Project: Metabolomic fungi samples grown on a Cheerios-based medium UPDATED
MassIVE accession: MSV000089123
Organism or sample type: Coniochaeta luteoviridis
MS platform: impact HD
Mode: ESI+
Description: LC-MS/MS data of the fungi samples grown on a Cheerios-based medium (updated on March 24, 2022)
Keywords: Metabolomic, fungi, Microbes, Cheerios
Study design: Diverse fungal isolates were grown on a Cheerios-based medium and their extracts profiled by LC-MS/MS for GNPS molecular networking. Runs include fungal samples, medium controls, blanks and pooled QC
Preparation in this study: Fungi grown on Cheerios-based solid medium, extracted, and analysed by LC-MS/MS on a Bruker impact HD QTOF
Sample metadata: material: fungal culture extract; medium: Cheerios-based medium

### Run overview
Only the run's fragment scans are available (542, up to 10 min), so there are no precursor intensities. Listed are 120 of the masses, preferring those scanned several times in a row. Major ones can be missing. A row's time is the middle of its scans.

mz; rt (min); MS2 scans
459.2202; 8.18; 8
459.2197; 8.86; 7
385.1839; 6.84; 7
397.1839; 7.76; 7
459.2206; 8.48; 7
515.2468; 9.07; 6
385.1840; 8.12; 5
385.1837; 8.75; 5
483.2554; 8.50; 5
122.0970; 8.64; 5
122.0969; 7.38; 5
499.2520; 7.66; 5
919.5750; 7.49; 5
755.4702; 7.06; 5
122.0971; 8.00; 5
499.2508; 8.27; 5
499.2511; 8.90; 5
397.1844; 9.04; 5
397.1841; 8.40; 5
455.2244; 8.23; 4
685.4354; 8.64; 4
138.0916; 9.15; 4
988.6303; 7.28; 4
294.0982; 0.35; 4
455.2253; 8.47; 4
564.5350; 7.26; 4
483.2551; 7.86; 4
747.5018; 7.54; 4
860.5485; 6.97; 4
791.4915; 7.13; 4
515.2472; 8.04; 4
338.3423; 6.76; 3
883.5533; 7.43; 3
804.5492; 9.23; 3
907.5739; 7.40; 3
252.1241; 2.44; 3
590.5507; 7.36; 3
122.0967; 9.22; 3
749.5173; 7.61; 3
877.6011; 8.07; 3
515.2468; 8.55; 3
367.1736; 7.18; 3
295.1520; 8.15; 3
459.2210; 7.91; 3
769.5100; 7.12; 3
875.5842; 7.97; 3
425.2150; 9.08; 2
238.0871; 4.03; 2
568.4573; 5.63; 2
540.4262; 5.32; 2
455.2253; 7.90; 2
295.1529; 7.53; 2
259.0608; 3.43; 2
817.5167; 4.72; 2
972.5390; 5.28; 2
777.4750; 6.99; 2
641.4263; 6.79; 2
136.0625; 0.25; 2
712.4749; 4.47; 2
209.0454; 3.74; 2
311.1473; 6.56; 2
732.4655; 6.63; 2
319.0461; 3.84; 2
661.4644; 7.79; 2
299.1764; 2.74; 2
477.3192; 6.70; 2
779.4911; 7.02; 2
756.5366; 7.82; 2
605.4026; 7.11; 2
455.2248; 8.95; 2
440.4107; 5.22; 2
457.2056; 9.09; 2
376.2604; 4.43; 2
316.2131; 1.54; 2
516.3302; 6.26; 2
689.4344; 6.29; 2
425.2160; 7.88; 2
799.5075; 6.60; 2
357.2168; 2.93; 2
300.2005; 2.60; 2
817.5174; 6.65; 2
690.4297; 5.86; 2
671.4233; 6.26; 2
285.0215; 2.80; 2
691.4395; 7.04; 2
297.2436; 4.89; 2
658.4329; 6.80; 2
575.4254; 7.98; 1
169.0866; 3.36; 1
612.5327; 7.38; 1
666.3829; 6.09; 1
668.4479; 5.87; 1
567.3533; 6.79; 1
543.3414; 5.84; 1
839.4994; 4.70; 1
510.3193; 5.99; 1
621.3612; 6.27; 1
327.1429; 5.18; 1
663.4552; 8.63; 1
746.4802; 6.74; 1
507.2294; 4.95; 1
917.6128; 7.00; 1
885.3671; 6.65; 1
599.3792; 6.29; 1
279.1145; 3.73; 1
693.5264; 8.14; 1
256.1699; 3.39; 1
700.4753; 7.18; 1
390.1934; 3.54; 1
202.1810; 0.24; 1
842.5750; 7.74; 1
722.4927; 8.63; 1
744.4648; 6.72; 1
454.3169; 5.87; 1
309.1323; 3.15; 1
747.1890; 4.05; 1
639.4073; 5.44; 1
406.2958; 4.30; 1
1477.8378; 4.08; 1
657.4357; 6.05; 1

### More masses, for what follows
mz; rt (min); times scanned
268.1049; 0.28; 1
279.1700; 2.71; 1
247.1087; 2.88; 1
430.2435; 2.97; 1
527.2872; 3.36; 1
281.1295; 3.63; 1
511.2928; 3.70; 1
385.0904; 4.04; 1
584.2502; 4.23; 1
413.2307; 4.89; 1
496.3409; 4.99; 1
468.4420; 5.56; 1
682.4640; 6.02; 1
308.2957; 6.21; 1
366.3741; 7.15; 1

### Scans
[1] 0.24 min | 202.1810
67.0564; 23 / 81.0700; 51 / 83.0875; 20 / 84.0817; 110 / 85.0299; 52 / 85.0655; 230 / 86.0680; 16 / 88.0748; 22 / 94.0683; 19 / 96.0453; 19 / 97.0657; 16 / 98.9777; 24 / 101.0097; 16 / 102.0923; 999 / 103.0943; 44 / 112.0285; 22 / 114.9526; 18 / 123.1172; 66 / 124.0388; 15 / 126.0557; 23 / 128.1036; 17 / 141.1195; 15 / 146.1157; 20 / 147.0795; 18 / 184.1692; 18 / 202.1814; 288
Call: C11H23NO2, seen as [M+H]+. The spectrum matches 4-Hydroxy-1-(2-hydroxyethyl)-2,2,6,6-tetramethylpiperidine, CC1(C)CC(O)CC(C)(C)N1CCO (MSI level 2).
Assigned peaks: 202.1814 = C11H24NO2+ precursor | 123.1172 = C9H15+ | 102.0923 = C5H12NO+ | 88.0748 = C4H10NO+ | 85.0655 = C5H9O+ | 84.0817 = C5H10N+ tetrahydropyridinium (piperidine type) | 81.0700 = C6H9+

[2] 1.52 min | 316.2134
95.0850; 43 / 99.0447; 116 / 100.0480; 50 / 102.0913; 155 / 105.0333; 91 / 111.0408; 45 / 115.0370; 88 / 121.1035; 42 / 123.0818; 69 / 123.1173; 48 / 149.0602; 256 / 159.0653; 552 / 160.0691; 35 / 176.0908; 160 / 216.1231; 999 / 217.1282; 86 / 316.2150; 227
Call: Tentatively COC(=O)CCC(=O)OCCN1C(C)(C)CC(O)CC1(C)C or a related isomer (C16H29NO5, [M+H]+).
Candidates for C16H29NO5 [M+H]+, with the chance of each: COC(=O)CCC(=O)OCCN1C(C)(C)CC(O)CC1(C)C, p=41% | C=C(CC(=O)OC)OOCCN1C(C)(C)CC(O)CC1(C)C, p=7% | COC(=O)CCC(=O)OCCN1C(C)(C)CCC(O)C1(C)C, p=5% | other, p=47%
Assigned peaks: 316.2150 = C16H30NO5+ precursor | 216.1231 = C10H18NO4+ | 159.0653 = C7H11O4+ | 149.0602 = C9H9O2+ | 123.1173 = C9H15+ | 123.0818 = C8H11O+ | 105.0333 = C7H5O+ | 102.0913 = C5H12NO+ | 99.0447 = C5H7O2+ | 95.0850 = C7H11+

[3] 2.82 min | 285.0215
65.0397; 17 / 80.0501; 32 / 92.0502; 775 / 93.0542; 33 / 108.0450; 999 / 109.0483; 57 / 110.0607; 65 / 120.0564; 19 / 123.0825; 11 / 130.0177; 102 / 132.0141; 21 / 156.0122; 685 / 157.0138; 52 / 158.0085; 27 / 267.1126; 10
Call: [M+H]+, C10H9ClN4O2S, c1cc(Cl)nnc1NS(=O)(=O)c1ccc(N)cc1, Sulfachloropyridazine [level 2]. (Benzenoids / Benzene and substituted derivatives).
Assigned peaks: 156.0122 = C6H6NO2S+ | 130.0177 = C4H5ClN3+ | 120.0564 = C6H6N3+ | 110.0607 = C6H8NO+ | 108.0450 = C6H6NO+ | 92.0502 = C6H6N+ | 80.0501 = C5H6N+ | 65.0397 = C5H5+

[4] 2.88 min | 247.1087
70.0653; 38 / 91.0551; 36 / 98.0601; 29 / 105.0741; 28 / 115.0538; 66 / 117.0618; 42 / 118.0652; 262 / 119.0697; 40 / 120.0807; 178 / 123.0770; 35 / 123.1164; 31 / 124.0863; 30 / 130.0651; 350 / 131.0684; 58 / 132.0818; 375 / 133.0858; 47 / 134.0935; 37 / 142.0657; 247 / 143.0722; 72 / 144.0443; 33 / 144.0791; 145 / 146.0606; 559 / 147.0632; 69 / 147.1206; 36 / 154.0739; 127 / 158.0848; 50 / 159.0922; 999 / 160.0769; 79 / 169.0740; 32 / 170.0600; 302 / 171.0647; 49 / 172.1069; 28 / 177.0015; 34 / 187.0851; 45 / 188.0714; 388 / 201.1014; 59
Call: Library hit: N-Acetyltryptophan; C13H14N2O3; [M+H]+; CC(=O)NC(Cc1c[nH]c2ccccc12)C(=O)O. (Carboxylic acids and derivatives).
Assigned peaks: 188.0714 = C11H10NO2+ (loss of C2H5NO) | 170.0600 = C11H8NO+ (loss of C2H7NO2) | 160.0769 = C10H10NO+ (loss of C3H5NO2) | 159.0922 = C10H11N2+ tryptophan immonium | 146.0606 = C9H8NO+ | 144.0443 = C9H6NO+ | 142.0657 = C10H8N+ | 132.0818 = C9H10N+ | 130.0651 = C9H8N+ indolylmethyl (quinolinium) | 118.0652 = C8H8N+ | 115.0538 = C9H7+

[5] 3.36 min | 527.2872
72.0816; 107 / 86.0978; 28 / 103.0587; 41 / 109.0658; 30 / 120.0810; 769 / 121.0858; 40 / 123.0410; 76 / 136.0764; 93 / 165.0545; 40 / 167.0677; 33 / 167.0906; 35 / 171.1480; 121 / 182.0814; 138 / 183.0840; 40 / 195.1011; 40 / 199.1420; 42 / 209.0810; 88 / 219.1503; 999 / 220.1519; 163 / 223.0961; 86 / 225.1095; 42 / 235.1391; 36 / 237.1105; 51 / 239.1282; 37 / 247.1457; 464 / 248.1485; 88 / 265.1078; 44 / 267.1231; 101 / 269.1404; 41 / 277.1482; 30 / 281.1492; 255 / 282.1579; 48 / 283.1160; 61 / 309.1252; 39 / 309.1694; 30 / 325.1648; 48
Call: Tentatively Bilaid B, CC(C)C(NC(=O)C(N)Cc1ccccc1)C(=O)NC(C(=O)NC(Cc1ccc(O)cc1)C(=O)O)C(C)C or a related isomer (C28H38N4O6, [M+H]+). Class: Carboxylic acids and derivatives.
Assigned peaks: 325.1648 = C17H25O6+ | 281.1492 = C14H21N2O4+ | 267.1231 = C14H19O5+ | 247.1457 = C14H19N2O2+ | 225.1095 = C7H17N2O6+ | 219.1503 = C13H19N2O+ | 182.0814 = C9H12NO3+ | 165.0545 = C9H9O3+ | 136.0764 = C8H10NO+ | 120.0810 = C8H10N+ | 72.0816 = C4H10N+

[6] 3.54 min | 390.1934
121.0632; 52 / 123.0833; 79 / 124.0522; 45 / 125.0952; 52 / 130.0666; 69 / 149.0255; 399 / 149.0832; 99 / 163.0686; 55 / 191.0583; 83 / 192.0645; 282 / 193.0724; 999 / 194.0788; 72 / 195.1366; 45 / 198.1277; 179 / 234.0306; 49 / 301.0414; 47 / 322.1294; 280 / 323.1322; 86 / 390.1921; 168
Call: Formula C22H23N5O2, ion [M+H]+. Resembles Roquefortine C (C=CC(C)(C)C12CC3C(O)=NC(=Cc4cnc[nH]4)C(=O)N3C1Nc1ccccc12) but not peak for peak; possibly an isomer. (Organoheterocyclic compounds / Indoles and derivatives).
Assigned peaks: 390.1921 = C22H24N5O2+ precursor | 322.1294 = C17H16N5O2+ (loss of C5H8) | 198.1277 = C14H16N+ | 193.0724 = C8H9N4O2+ | 192.0645 = C8H8N4O2+• | 191.0583 = C8H7N4O2+ | 130.0666 = C9H8N+

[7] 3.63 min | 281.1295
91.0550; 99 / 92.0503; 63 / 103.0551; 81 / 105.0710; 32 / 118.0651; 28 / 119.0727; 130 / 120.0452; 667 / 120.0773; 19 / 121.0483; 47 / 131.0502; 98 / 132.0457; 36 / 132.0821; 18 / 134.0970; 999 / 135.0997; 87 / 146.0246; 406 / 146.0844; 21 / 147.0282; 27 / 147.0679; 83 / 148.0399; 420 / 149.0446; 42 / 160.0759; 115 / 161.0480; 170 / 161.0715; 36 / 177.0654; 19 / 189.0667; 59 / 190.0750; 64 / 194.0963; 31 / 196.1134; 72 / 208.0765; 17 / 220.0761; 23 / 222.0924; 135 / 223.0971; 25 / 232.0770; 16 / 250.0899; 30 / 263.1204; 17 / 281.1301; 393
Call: [M+H]+, C17H16N2O2, CN1C(=O)c2ccccc2NC(=O)C1Cc1ccccc1, cyclopeptine [level 2]. Class: Benzodiazepines.
Assigned peaks: 281.1301 = C17H17N2O2+ precursor | 263.1204 = C17H15N2O+ (loss of H2O) | 222.0924 = C15H12NO+ (loss of C2H5NO) | 196.1134 = C14H14N+ (loss of C3H3NO2) | 194.0963 = C14H12N+ (loss of C3H5NO2) | 189.0667 = C10H9N2O2+ (loss of C7H8) | 177.0654 = C9H9N2O2+ | 161.0715 = C9H9N2O+ | 161.0480 = C9H7NO2+• | 160.0759 = C10H10NO+ | 148.0399 = C8H6NO2+ | 134.0970 = C9H12N+ | 132.0821 = C9H10N+ | 132.0457 = C8H6NO+ | 131.0502 = C9H7O+ | 120.0452 = C7H6NO+ | 119.0727 = C8H9N+• | 118.0651 = C8H8N+ | 105.0710 = C8H9+ | 103.0551 = C8H7+ | 92.0503 = C6H6N+ | 91.0550 = C7H7+ benzyl/tropylium

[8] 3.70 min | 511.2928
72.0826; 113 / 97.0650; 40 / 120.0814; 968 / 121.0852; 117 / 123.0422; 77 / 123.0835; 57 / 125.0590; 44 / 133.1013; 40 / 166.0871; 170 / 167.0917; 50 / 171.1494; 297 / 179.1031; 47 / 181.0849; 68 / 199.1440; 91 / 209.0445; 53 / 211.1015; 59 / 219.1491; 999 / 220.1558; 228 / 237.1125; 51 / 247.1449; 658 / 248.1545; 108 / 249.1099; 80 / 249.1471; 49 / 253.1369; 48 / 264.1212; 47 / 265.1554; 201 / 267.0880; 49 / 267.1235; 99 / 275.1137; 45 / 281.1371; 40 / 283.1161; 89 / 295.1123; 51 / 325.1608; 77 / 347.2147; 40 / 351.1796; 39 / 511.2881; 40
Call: Tentatively Bilaid A, CC(C)C(NC(=O)C(N)Cc1ccccc1)C(=O)NC(C(=O)NC(Cc1ccccc1)C(=O)O)C(C)C or a related isomer (C28H38N4O5, [M+H]+).
Assigned peaks: 511.2881 = C28H39N4O5+ precursor | 347.2147 = C23H27N2O+ | 275.1137 = C13H15N4O3+ | 267.0880 = C14H11N4O2+ | 265.1554 = C14H21N2O3+ | 248.1545 = C14H20N2O2+• | 247.1449 = C14H19N2O2+ | 220.1558 = C10H22NO4+ | 219.1491 = C13H19N2O+ | 209.0445 = C10H9O5+ | 199.1440 = C10H19N2O2+ | 179.1031 = C6H15N2O4+ | 171.1494 = C9H19N2O+ | 166.0871 = C9H12NO2+ | 133.1013 = C10H13+ | 120.0814 = C8H10N+ | 97.0650 = C6H9O+

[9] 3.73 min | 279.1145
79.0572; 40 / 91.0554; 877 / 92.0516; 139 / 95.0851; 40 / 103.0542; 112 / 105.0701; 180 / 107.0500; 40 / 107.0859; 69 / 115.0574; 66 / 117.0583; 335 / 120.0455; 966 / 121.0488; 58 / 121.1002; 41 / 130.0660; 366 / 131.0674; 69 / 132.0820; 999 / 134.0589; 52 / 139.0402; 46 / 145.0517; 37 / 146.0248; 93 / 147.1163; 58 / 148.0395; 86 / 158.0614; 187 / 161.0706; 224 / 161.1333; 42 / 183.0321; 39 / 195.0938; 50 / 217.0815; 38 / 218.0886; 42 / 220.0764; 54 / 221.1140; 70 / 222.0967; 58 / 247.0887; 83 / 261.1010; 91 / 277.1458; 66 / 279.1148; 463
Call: Formula C17H14N2O2, ion [M+H]+. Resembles 3-benzylidene-4-methyl-1H-1,4-benzodiazepine-2,5-dione (CN1C(=O)c2ccccc2NC(=O)C1=Cc1ccccc1) but not peak for peak; possibly an isomer. Belongs to Organoheterocyclic compounds > Benzodiazepines.
Assigned peaks: 279.1148 = C17H15N2O2+ precursor | 220.0764 = C15H10NO+ (loss of C2H5NO) | 161.0706 = C9H9N2O+ | 158.0614 = C10H8NO+ | 148.0395 = C8H6NO2+ | 132.0820 = C9H10N+ | 130.0660 = C9H8N+ | 120.0455 = C7H6NO+ | 117.0583 = C8H7N+• | 105.0701 = C8H9+ | 91.0554 = C7H7+

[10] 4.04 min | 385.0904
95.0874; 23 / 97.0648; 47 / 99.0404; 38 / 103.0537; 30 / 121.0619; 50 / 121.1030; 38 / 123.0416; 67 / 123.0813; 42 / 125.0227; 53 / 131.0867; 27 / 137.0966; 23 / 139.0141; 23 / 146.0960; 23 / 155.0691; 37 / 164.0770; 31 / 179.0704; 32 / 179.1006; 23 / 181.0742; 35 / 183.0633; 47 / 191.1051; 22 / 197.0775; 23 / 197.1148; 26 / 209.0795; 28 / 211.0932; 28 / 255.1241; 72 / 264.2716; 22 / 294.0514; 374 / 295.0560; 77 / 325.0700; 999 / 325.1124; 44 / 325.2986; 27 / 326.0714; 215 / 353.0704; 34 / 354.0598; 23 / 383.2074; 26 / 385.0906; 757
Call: [M+Na]+ of C18H18O8, probably methyl asterrate, COC(=O)c1cc(O)cc(OC)c1Oc1cc(C)cc(O)c1C(=O)OC. Class: Benzene and substituted derivatives.
Candidates for C18H18O8 [M+Na]+, with the chance of each: methyl asterrate, COC(=O)c1cc(O)cc(OC)c1Oc1cc(C)cc(O)c1C(=O)OC, p=83% | other, p=17%
Assigned peaks: 385.0906 = C18H18NaO8+ precursor | 325.0700 = C16H14NaO6+ (loss of C2H4O2) | 183.0633 = C7H12NaO4+ | 123.0813 = C8H11O+ | 121.0619 = C6H10NaO+ | 97.0648 = C6H9O+

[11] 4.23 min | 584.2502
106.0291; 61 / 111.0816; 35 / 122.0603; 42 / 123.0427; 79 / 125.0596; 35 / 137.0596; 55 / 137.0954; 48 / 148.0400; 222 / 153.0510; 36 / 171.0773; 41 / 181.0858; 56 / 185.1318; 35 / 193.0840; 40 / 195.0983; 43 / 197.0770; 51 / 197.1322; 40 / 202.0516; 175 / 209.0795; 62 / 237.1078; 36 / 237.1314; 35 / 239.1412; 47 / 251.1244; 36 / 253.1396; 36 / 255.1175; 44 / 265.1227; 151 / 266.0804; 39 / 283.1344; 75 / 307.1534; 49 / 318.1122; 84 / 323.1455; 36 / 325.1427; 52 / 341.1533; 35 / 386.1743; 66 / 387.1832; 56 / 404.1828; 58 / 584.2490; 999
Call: [M+H]+ of C31H37NO10, probably Pyripyropene A, CC(=O)OCC1(C)C(OC(C)=O)CCC2(C)C1CC(OC(C)=O)C1(C)Oc3cc(-c4cccnc4)oc(=O)c3C(O)C21. Class: Steroids and steroid derivatives.
Candidates for C31H37NO10 [M+H]+, with the chance of each: Pyripyropene A, CC(=O)OCC1(C)C(OC(C)=O)CCC2(C)C1CC(OC(C)=O)C1(C)Oc3cc(-c4cccnc4)oc(=O)c3C(O)C21, p=80% | CC(=O)OCC1(C)C(OC(C)=O)CCC2(C)C1CC(OC(C)=O)C1(C)Oc3cc(-c4ccncc4)oc(=O)c3C(O)C21, p=8% | CC(=O)OCC1(C)C(OC(C)=O)CCC2(C)C1CC(OC(C)=O)C1(C)Oc3cc(-c4ccccn4)oc(=O)c3C(O)C21, p=4% | other, p=8%
Assigned peaks: 584.2490 = C31H38NO10+ precursor | 404.1828 = C22H28O7+• | 387.1832 = C22H27O6+ | 341.1533 = C24H21O2+ | 325.1427 = C20H21O4+ | 318.1122 = C20H16NO3+ | 307.1534 = C17H23O5+ | 283.1344 = C18H19O3+ | 265.1227 = C18H17O2+ | 255.1175 = C20H15+ | 202.0516 = C11H8NO3+ | 197.1322 = C15H17+ | 181.0858 = C10H13O3+ | 148.0400 = C8H6NO2+ | 125.0596 = C7H9O2+ | 122.0603 = C7H8NO+ | 111.0816 = C7H11O+ | 106.0291 = C6H4NO+

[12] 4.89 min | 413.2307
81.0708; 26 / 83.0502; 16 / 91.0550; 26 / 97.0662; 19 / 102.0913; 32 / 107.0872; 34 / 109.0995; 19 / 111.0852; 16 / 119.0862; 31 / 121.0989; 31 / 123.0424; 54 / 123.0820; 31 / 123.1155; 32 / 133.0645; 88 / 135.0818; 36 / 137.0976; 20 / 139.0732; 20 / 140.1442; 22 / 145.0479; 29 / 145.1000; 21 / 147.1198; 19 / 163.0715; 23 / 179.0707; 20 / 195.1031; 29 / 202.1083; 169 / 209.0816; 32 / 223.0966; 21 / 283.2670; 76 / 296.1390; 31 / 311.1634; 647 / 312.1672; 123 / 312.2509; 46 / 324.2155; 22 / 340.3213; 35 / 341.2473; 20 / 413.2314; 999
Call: [M+Na]+ of C23H34O5; best candidate, uncertain: Mevastatin, CCC(C)C(=O)OC1CCC=C2C=CC(C)C(CCC3CC(O)CC(=O)O3)C21. A better scan would help confirm this.
Candidates for C23H34O5 [M+Na]+, with the chance of each: Mevastatin, CCC(C)C(=O)OC1CCC=C2C=CC(C)C(CCC3CC(O)CC(=O)O3)C21, p=51% | CCC(C)C(=O)OC1CC=CC2C=CC(C)C(CCC3CC(O)CC(=O)O3)C21, p=3% | other, p=46%
Assigned peaks: 413.2314 = C23H34NaO5+ precursor | 195.1031 = C11H15O3+ | 145.0479 = C4H10NaO4+ | 135.0818 = C9H11O+ | 133.0645 = C9H9O+ | 123.0820 = C8H11O+ | 119.0862 = C9H11+ | 107.0872 = C8H11+ | 81.0708 = C6H9+

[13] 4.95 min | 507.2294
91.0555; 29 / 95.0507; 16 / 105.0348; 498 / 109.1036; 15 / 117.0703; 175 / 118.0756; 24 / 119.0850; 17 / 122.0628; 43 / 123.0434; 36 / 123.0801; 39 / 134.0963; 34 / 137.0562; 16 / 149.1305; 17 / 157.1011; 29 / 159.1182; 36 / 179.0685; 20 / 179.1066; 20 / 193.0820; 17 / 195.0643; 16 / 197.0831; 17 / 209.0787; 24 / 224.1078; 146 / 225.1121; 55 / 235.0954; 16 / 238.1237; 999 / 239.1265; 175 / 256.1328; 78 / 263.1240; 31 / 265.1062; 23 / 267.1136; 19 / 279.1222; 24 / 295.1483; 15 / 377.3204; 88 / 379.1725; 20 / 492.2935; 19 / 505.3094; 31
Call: Level 3: C32H30N2O4 | [M+H]+ | Asperphenamate or isomer | O=C(NC(COC(=O)C(Cc1ccccc1)NC(=O)c1ccccc1)Cc1ccccc1)c1ccccc1. Belongs to Organic acids and derivatives / Carboxylic acids and derivatives.
Assigned peaks: 256.1328 = C16H18NO2+ | 238.1237 = C16H16NO+ | 224.1078 = C15H14NO+ | 134.0963 = C9H12N+ | 117.0703 = C9H9+ | 105.0348 = C7H5O+

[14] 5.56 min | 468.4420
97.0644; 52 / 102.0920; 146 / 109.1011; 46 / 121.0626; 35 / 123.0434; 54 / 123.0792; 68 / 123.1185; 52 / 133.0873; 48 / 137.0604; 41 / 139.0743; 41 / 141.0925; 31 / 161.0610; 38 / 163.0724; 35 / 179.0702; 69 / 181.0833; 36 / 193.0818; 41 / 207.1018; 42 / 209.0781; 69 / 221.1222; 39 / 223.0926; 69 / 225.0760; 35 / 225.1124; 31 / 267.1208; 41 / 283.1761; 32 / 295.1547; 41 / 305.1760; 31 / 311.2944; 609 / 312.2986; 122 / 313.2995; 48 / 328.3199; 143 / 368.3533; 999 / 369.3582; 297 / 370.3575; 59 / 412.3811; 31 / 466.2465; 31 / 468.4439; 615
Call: Tentatively CCCCCCCCCCCCCCCCCC(=O)OCCN1C(C)(C)CC(O)CC1(C)C or a related isomer (C29H57NO3, [M+H]+). Class: Fatty Acyls.
Assigned peaks: 468.4439 = C29H58NO3+ precursor | 368.3533 = C23H46NO2+ | 328.3199 = C20H42NO2+ | 311.2944 = C20H39O2+ | 123.1185 = C9H15+ | 109.1011 = C8H13+ | 102.0920 = C5H12NO+ | 97.0644 = C6H9O+

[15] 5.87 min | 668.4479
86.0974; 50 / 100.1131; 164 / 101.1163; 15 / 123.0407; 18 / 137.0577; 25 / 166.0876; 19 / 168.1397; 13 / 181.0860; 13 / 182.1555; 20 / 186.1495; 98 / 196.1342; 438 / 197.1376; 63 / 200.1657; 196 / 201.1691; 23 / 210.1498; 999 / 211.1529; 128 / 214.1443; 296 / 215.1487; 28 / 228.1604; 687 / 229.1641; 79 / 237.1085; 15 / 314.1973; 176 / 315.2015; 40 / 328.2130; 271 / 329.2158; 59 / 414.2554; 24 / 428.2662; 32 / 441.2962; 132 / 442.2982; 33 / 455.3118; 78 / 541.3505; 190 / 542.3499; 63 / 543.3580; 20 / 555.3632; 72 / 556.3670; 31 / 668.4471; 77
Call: Tentatively CCC(C)C1C(=O)OC(C(C)C)C(=O)N(C)C(CC(C)C)C(=O)OC(C(C)C)C(=O)N(C)C(C(C)C)C(=O)OC(C(C)C)C(=O)N1C or a related isomer (C35H61N3O9, [M+H]+). Class: Peptidomimetics.
Assigned peaks: 668.4471 = C35H62N3O9+ precursor | 555.3632 = C29H51N2O8+ | 455.3118 = C24H43N2O6+ | 441.2962 = C23H41N2O6+ | 328.2130 = C17H30NO5+ | 314.1973 = C16H28NO5+ | 228.1604 = C12H22NO3+ | 214.1443 = C11H20NO3+ | 210.1498 = C12H20NO2+ | 200.1657 = C11H22NO2+ | 196.1342 = C11H18NO2+ | 186.1495 = C10H20NO2+ | 100.1131 = C6H14N+ | 86.0974 = C5H12N+

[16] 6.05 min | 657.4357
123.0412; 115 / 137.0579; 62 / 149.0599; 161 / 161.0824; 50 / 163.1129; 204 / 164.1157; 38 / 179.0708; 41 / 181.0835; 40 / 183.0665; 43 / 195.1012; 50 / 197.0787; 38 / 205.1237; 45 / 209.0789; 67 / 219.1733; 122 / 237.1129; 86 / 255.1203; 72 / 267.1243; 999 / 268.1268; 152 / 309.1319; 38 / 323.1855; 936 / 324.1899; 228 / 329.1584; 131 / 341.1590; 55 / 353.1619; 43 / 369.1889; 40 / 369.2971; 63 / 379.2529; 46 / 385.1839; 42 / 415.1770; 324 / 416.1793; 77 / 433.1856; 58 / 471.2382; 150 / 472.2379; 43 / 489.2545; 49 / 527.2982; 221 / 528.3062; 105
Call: [M+H]+ of C39H60O8; best candidate, uncertain: CC(C)(C)c1cc(CCC(=O)OCC(CO)(CO)COC(=O)CCc2cc(C(C)(C)C)c(O)c(C(C)(C)C)c2)cc(C(C)(C)C)c1O. Class: Benzene and substituted derivatives.
Candidates for C39H60O8 [M+H]+, with the chance of each: CC(C)(C)c1cc(CCC(=O)OCC(CO)(CO)COC(=O)CCc2cc(C(C)(C)C)c(O)c(C(C)(C)C)c2)cc(C(C)(C)C)c1O, p=62% | CC(C)(C)c1cc(CCC(=O)OCC(C)(COC(=O)CCc2cc(C(C)(C)C)c(O)c(C(C)(C)C)c2)C(O)O)cc(C(C)(C)C)c1O, p=7% | other, p=31%
Assigned peaks: 471.2382 = C27H35O7+ | 433.1856 = C23H29O8+ | 415.1770 = C23H27O7+ | 353.1619 = C18H25O7+ | 341.1590 = C17H25O7+ | 329.1584 = C16H25O7+ | 323.1855 = C18H27O5+ | 267.1243 = C14H19O5+ | 205.1237 = C13H17O2+ | 195.1012 = C11H15O3+ | 183.0665 = C9H11O4+ | 179.0708 = C10H11O3+ | 163.1129 = C11H15O+ | 161.0824 = C7H13O4+ | 149.0599 = C9H9O2+

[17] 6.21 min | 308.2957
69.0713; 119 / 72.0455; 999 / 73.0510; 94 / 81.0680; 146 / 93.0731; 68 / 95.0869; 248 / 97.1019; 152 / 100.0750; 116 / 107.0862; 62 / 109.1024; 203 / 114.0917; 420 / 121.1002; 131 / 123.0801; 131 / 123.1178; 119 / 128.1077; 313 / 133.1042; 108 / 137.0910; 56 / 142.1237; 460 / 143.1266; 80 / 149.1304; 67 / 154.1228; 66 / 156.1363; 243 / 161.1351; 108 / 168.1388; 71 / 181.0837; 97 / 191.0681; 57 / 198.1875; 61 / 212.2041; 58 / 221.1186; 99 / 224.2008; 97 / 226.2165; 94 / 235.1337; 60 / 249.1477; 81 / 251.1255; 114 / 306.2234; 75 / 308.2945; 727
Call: Tentatively the lipid FA 18:2 amide of dimethylamine (C20H37NO, [M+H]+).
Assigned peaks: 308.2945 = C20H38NO+ precursor | 226.2165 = C14H28NO+ (loss of C6H10) | 224.2008 = C14H26NO+ (loss of C6H12) | 198.1875 = C12H24NO+ | 168.1388 = C10H18NO+ | 154.1228 = C9H16NO+ | 142.1237 = C8H16NO+ | 128.1077 = C7H14NO+ | 123.1178 = C9H15+ | 123.0801 = C8H11O+ | 114.0917 = C6H12NO+ | 109.1024 = C8H13+ | 107.0862 = C8H11+ | 100.0750 = C5H10NO+ | 97.1019 = C7H13+ | 95.0869 = C7H11+ | 72.0455 = C3H6NO+ | 69.0713 = C5H9+

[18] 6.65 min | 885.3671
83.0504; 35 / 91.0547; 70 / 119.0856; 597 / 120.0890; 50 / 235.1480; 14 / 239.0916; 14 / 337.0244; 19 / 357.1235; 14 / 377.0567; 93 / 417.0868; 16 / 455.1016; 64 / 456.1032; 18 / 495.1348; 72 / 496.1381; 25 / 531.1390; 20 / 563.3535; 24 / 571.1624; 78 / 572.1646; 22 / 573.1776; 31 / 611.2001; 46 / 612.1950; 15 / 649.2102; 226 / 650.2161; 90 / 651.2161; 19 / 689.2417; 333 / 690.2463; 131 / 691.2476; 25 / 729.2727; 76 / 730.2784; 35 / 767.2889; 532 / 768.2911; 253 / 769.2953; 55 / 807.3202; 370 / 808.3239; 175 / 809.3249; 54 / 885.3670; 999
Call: [M+H]+ of C53H58O8P2; best candidate, uncertain: CC(C)(c1ccccc1)c1ccc(OP2(=O)OCC3(CO2)COP(=O)(Oc2ccc(C(C)(C)c4ccccc4)cc2C(C)(C)c2ccccc2)OC3)c(C(C)(C)c2ccccc2)c1.
Candidates for C53H58O8P2 [M+H]+, with the chance of each: CC(C)(c1ccccc1)c1ccc(OP2(=O)OCC3(CO2)COP(=O)(Oc2ccc(C(C)(C)c4ccccc4)cc2C(C)(C)c2ccccc2)OC3)c(C(C)(C)c2ccccc2)c1, p=55% | other, p=45%
Assigned peaks: 885.3670 = C53H59O8P2+ precursor | 807.3202 = C47H53O8P2+ (loss of C6H6) | 729.2727 = C41H47O8P2+ | 689.2417 = C38H43O8P2+ | 573.1776 = C36H31O3P2+ | 571.1624 = C36H29O3P2+ | 119.0856 = C9H11+ | 91.0547 = C7H7+ | 83.0504 = C5H7O+

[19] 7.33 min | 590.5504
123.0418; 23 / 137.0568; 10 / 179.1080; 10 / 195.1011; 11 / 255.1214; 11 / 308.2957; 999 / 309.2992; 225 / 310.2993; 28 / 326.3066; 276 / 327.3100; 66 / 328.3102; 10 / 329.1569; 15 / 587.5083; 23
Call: Tentatively 2-[(9Z)-octadecenoylamino]ethyl (9Z)-octadecenoate, CCCCCCCCC=CCCCCCCCC(=O)NCCOC(=O)CCCCCCCC=CCCCCCCCC or a related isomer (C38H71NO3, [M+H]+). Class: Fatty Acyls.
Assigned peaks: 326.3066 = C20H40NO2+ | 308.2957 = C20H38NO+

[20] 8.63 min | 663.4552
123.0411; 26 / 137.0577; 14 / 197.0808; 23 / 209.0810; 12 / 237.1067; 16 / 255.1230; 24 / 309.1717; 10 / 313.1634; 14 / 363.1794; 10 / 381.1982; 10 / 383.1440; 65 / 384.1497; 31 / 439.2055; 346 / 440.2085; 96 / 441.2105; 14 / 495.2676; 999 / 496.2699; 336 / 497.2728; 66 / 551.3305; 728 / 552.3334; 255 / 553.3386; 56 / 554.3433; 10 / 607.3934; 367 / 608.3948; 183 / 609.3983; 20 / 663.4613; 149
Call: C42H63O4P, seen as [M+H]+. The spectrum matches Tris(2,4-di-tert-butylphenyl)phosphate, CC(C)(C)c1cc(C(C)(C)C)ccc1OP(=O)(Oc1ccc(C(C)(C)C)cc1C(C)(C)C)Oc1ccc(C(C)(C)C)cc1C(C)(C)C (MSI level 2). Compound class: Organic phosphoric acids and derivatives.
Assigned peaks: 663.4613 = C42H64O4P+ precursor | 607.3934 = C38H56O4P+ (loss of C4H8) | 551.3305 = C34H48O4P+ | 495.2676 = C30H40O4P+ | 439.2055 = C26H32O4P+ | 383.1440 = C22H24O4P+

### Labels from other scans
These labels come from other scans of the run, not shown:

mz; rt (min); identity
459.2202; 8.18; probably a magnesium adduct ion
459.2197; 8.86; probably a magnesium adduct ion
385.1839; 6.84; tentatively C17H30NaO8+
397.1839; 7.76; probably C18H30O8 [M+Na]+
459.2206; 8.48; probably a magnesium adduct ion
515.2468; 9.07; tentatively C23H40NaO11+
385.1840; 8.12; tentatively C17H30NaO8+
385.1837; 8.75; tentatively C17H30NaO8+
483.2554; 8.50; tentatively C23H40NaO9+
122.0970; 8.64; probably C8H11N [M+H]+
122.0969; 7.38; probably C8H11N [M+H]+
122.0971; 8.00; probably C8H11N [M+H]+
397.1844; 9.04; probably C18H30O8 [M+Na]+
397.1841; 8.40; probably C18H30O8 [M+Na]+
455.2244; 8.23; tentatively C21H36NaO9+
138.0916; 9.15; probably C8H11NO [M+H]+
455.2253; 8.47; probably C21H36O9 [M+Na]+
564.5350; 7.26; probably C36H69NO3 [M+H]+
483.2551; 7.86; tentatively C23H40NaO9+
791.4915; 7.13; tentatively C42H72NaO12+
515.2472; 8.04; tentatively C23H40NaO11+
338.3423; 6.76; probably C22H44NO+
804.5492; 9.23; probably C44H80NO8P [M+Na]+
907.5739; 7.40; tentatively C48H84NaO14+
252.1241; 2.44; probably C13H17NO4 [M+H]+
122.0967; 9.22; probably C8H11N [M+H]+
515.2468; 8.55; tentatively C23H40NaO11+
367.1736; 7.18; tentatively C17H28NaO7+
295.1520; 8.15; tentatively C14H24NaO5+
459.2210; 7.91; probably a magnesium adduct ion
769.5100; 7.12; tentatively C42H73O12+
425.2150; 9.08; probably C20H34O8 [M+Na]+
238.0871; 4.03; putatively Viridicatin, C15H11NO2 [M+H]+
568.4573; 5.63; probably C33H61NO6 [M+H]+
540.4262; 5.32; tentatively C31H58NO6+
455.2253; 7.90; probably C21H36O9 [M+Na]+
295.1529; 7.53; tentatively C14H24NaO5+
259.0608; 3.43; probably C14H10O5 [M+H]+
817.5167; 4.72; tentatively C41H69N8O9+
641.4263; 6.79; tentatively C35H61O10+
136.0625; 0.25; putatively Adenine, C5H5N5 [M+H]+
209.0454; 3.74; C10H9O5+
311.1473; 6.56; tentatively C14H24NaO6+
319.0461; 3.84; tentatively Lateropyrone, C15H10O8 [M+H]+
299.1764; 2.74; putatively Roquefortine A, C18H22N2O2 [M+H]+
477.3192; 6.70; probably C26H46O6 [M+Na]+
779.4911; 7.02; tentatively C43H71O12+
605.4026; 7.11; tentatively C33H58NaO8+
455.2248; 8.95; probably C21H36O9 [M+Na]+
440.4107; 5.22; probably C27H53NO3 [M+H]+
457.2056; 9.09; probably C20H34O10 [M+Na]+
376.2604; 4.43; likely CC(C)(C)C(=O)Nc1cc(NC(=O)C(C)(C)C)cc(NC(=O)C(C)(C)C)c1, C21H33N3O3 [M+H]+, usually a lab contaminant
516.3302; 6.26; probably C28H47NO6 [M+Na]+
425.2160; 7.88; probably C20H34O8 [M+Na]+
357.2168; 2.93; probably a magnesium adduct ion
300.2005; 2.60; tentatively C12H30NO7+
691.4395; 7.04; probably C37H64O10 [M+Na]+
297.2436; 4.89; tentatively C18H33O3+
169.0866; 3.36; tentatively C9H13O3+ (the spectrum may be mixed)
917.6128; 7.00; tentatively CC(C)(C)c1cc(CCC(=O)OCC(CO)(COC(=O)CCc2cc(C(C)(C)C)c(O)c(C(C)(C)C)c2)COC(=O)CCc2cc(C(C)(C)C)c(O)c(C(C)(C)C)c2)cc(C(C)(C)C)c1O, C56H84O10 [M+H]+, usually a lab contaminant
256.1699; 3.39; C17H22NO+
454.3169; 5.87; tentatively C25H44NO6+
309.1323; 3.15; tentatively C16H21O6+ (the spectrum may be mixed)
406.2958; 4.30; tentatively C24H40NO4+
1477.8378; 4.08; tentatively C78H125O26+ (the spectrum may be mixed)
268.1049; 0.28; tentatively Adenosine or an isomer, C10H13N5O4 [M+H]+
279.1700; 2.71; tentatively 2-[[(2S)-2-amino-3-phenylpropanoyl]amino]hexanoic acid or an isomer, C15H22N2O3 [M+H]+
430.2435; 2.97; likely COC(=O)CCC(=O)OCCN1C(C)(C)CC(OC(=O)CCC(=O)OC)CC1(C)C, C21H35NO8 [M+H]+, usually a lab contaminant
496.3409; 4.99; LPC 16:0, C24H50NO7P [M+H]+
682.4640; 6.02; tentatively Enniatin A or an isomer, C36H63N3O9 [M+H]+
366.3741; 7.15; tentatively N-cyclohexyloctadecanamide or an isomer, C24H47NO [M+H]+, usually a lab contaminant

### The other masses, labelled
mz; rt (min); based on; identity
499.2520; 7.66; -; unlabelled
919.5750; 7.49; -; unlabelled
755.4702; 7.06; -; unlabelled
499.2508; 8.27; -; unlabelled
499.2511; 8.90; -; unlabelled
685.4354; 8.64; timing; probably [M+Na]+ of the molecule that gives 663.4552 (putatively Tris(2,4-di-tert-butylphenyl)phosphate), usually a lab contaminant
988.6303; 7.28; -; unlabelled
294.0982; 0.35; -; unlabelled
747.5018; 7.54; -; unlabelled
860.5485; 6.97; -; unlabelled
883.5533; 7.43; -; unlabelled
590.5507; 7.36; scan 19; tentatively 2-[(9Z)-octadecenoylamino]ethyl (9Z)-octadecenoate or an isomer, C38H71NO3 [M+H]+
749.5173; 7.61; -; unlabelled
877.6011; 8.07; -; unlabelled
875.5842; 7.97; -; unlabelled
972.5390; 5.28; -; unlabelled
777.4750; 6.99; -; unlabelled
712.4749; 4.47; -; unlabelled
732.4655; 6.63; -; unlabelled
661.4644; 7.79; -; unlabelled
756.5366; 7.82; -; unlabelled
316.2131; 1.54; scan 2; tentatively COC(=O)CCC(=O)OCCN1C(C)(C)CC(O)CC1(C)C or an isomer, C16H29NO5 [M+H]+, usually a lab contaminant
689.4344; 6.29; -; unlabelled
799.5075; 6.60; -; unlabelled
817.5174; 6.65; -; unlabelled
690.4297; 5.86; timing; probably [M+Na]+ of the molecule that gives 668.4479 (C35H61N3O9)
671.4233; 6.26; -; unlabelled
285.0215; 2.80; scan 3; putatively Sulfachloropyridazine, C10H9ClN4O2S [M+H]+, often an added standard
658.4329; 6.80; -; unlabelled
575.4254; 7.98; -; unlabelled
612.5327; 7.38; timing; probably [M+Na]+ of the molecule that gives 590.5507 (C38H71NO3)
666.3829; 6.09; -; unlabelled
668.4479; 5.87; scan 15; tentatively CCC(C)C1C(=O)OC(C(C)C)C(=O)N(C)C(CC(C)C)C(=O)OC(C(C)C)C(=O)N(C)C(C(C)C)C(=O)OC(C(C)C)C(=O)N1C or an isomer, C35H61N3O9 [M+H]+
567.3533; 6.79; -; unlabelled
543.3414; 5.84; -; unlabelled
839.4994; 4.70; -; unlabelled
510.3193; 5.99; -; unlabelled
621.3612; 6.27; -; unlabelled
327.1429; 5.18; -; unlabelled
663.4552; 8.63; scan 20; putatively Tris(2,4-di-tert-butylphenyl)phosphate, C42H63O4P [M+H]+, usually a lab contaminant
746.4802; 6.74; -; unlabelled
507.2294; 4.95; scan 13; tentatively Asperphenamate or an isomer, C32H30N2O4 [M+H]+
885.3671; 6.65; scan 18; tentatively CC(C)(c1ccccc1)c1ccc(OP2(=O)OCC3(CO2)COP(=O)(Oc2ccc(C(C)(C)c4ccccc4)cc2C(C)(C)c2ccccc2)OC3)c(C(C)(C)c2ccccc2)c1, C53H58O8P2 [M+H]+, usually a lab contaminant
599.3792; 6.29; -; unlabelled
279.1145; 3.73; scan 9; tentatively 3-benzylidene-4-methyl-1H-1,4-benzodiazepine-2,5-dione or an isomer, C17H14N2O2 [M+H]+
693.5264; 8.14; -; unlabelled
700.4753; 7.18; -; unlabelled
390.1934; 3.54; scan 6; tentatively Roquefortine C or an isomer, C22H23N5O2 [M+H]+
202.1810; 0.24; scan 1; putatively 4-Hydroxy-1-(2-hydroxyethyl)-2,2,6,6-tetramethylpiperidine, C11H23NO2 [M+H]+, usually a lab contaminant
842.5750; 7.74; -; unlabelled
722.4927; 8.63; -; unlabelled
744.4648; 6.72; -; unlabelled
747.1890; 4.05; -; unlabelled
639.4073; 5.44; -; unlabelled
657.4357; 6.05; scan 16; tentatively CC(C)(C)c1cc(CCC(=O)OCC(CO)(CO)COC(=O)CCc2cc(C(C)(C)C)c(O)c(C(C)(C)C)c2)cc(C(C)(C)C)c1O, C39H60O8 [M+H]+, usually a lab contaminant
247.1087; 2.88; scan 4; putatively N-Acetyltryptophan, C13H14N2O3 [M+H]+
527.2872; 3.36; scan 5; tentatively Bilaid B or an isomer, C28H38N4O6 [M+H]+
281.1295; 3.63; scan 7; putatively cyclopeptine, C17H16N2O2 [M+H]+
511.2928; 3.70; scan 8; tentatively Bilaid A or an isomer, C28H38N4O5 [M+H]+
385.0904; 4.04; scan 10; likely methyl asterrate, C18H18O8 [M+Na]+
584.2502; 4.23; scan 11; likely Pyripyropene A, C31H37NO10 [M+H]+
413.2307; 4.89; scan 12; tentatively Mevastatin, C23H34O5 [M+Na]+
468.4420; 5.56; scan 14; tentatively CCCCCCCCCCCCCCCCCC(=O)OCCN1C(C)(C)CC(O)CC1(C)C or an isomer, C29H57NO3 [M+H]+, usually a lab contaminant
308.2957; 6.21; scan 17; tentatively FA 18:2 amide of dimethylamine, C20H37NO [M+H]+

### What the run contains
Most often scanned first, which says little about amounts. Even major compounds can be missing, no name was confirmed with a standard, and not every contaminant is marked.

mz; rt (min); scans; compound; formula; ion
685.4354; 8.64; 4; putatively Tris(2,4-di-tert-butylphenyl)phosphate, usually a lab contaminant; C42H63O4P; probably [M+Na]+
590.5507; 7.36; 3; tentatively 2-[(9Z)-octadecenoylamino]ethyl (9Z)-octadecenoate or an isomer; C38H71NO3; [M+H]+
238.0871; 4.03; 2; putatively Viridicatin; C15H11NO2; [M+H]+
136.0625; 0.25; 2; putatively Adenine; C5H5N5; [M+H]+
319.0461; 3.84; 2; tentatively Lateropyrone; C15H10O8; [M+H]+
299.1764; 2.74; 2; putatively Roquefortine A; C18H22N2O2; [M+H]+
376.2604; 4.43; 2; likely CC(C)(C)C(=O)Nc1cc(NC(=O)C(C)(C)C)cc(NC(=O)C(C)(C)C)c1, usually a lab contaminant; C21H33N3O3; [M+H]+
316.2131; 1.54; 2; tentatively COC(=O)CCC(=O)OCCN1C(C)(C)CC(O)CC1(C)C or an isomer, usually a lab contaminant; C16H29NO5; [M+H]+
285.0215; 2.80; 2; putatively Sulfachloropyridazine, often an added standard; C10H9ClN4O2S; [M+H]+
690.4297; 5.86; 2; tentatively CCC(C)C1C(=O)OC(C(C)C)C(=O)N(C)C(CC(C)C)C(=O)OC(C(C)C)C(=O)N(C)C(C(C)C)C(=O)OC(C(C)C)C(=O)N1C or an isomer; C35H61N3O9; probably [M+Na]+
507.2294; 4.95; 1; tentatively Asperphenamate or an isomer; C32H30N2O4; [M+H]+
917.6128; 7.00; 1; tentatively CC(C)(C)c1cc(CCC(=O)OCC(CO)(COC(=O)CCc2cc(C(C)(C)C)c(O)c(C(C)(C)C)c2)COC(=O)CCc2cc(C(C)(C)C)c(O)c(C(C)(C)C)c2)cc(C(C)(C)C)c1O, usually a lab contaminant; C56H84O10; [M+H]+
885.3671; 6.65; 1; tentatively CC(C)(c1ccccc1)c1ccc(OP2(=O)OCC3(CO2)COP(=O)(Oc2ccc(C(C)(C)c4ccccc4)cc2C(C)(C)c2ccccc2)OC3)c(C(C)(C)c2ccccc2)c1, usually a lab contaminant; C53H58O8P2; [M+H]+
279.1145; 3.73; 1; tentatively 3-benzylidene-4-methyl-1H-1,4-benzodiazepine-2,5-dione or an isomer; C17H14N2O2; [M+H]+
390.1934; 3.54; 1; tentatively Roquefortine C or an isomer; C22H23N5O2; [M+H]+
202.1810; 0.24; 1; putatively 4-Hydroxy-1-(2-hydroxyethyl)-2,2,6,6-tetramethylpiperidine, usually a lab contaminant; C11H23NO2; [M+H]+
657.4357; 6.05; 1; tentatively CC(C)(C)c1cc(CCC(=O)OCC(CO)(CO)COC(=O)CCc2cc(C(C)(C)C)c(O)c(C(C)(C)C)c2)cc(C(C)(C)C)c1O, usually a lab contaminant; C39H60O8; [M+H]+
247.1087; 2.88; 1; putatively N-Acetyltryptophan; C13H14N2O3; [M+H]+
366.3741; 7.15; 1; tentatively N-cyclohexyloctadecanamide or an isomer, usually a lab contaminant; C24H47NO; [M+H]+
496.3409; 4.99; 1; LPC 16:0; C24H50NO7P; [M+H]+
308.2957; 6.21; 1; tentatively FA 18:2 amide of dimethylamine; C20H37NO; [M+H]+
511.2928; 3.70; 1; tentatively Bilaid A or an isomer; C28H38N4O5; [M+H]+
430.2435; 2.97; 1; likely COC(=O)CCC(=O)OCCN1C(C)(C)CC(OC(=O)CCC(=O)OC)CC1(C)C, usually a lab contaminant; C21H35NO8; [M+H]+
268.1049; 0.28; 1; tentatively Adenosine or an isomer; C10H13N5O4; [M+H]+
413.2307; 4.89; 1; tentatively Mevastatin; C23H34O5; [M+Na]+
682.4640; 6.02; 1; tentatively Enniatin A or an isomer; C36H63N3O9; [M+H]+
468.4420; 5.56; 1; tentatively CCCCCCCCCCCCCCCCCC(=O)OCCN1C(C)(C)CC(O)CC1(C)C or an isomer, usually a lab contaminant; C29H57NO3; [M+H]+
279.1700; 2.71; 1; tentatively 2-[[(2S)-2-amino-3-phenylpropanoyl]amino]hexanoic acid or an isomer; C15H22N2O3; [M+H]+
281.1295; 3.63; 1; putatively cyclopeptine; C17H16N2O2; [M+H]+
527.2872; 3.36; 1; tentatively Bilaid B or an isomer; C28H38N4O6; [M+H]+
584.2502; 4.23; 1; likely Pyripyropene A; C31H37NO10; [M+H]+
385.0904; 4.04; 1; likely methyl asterrate; C18H18O8; [M+Na]+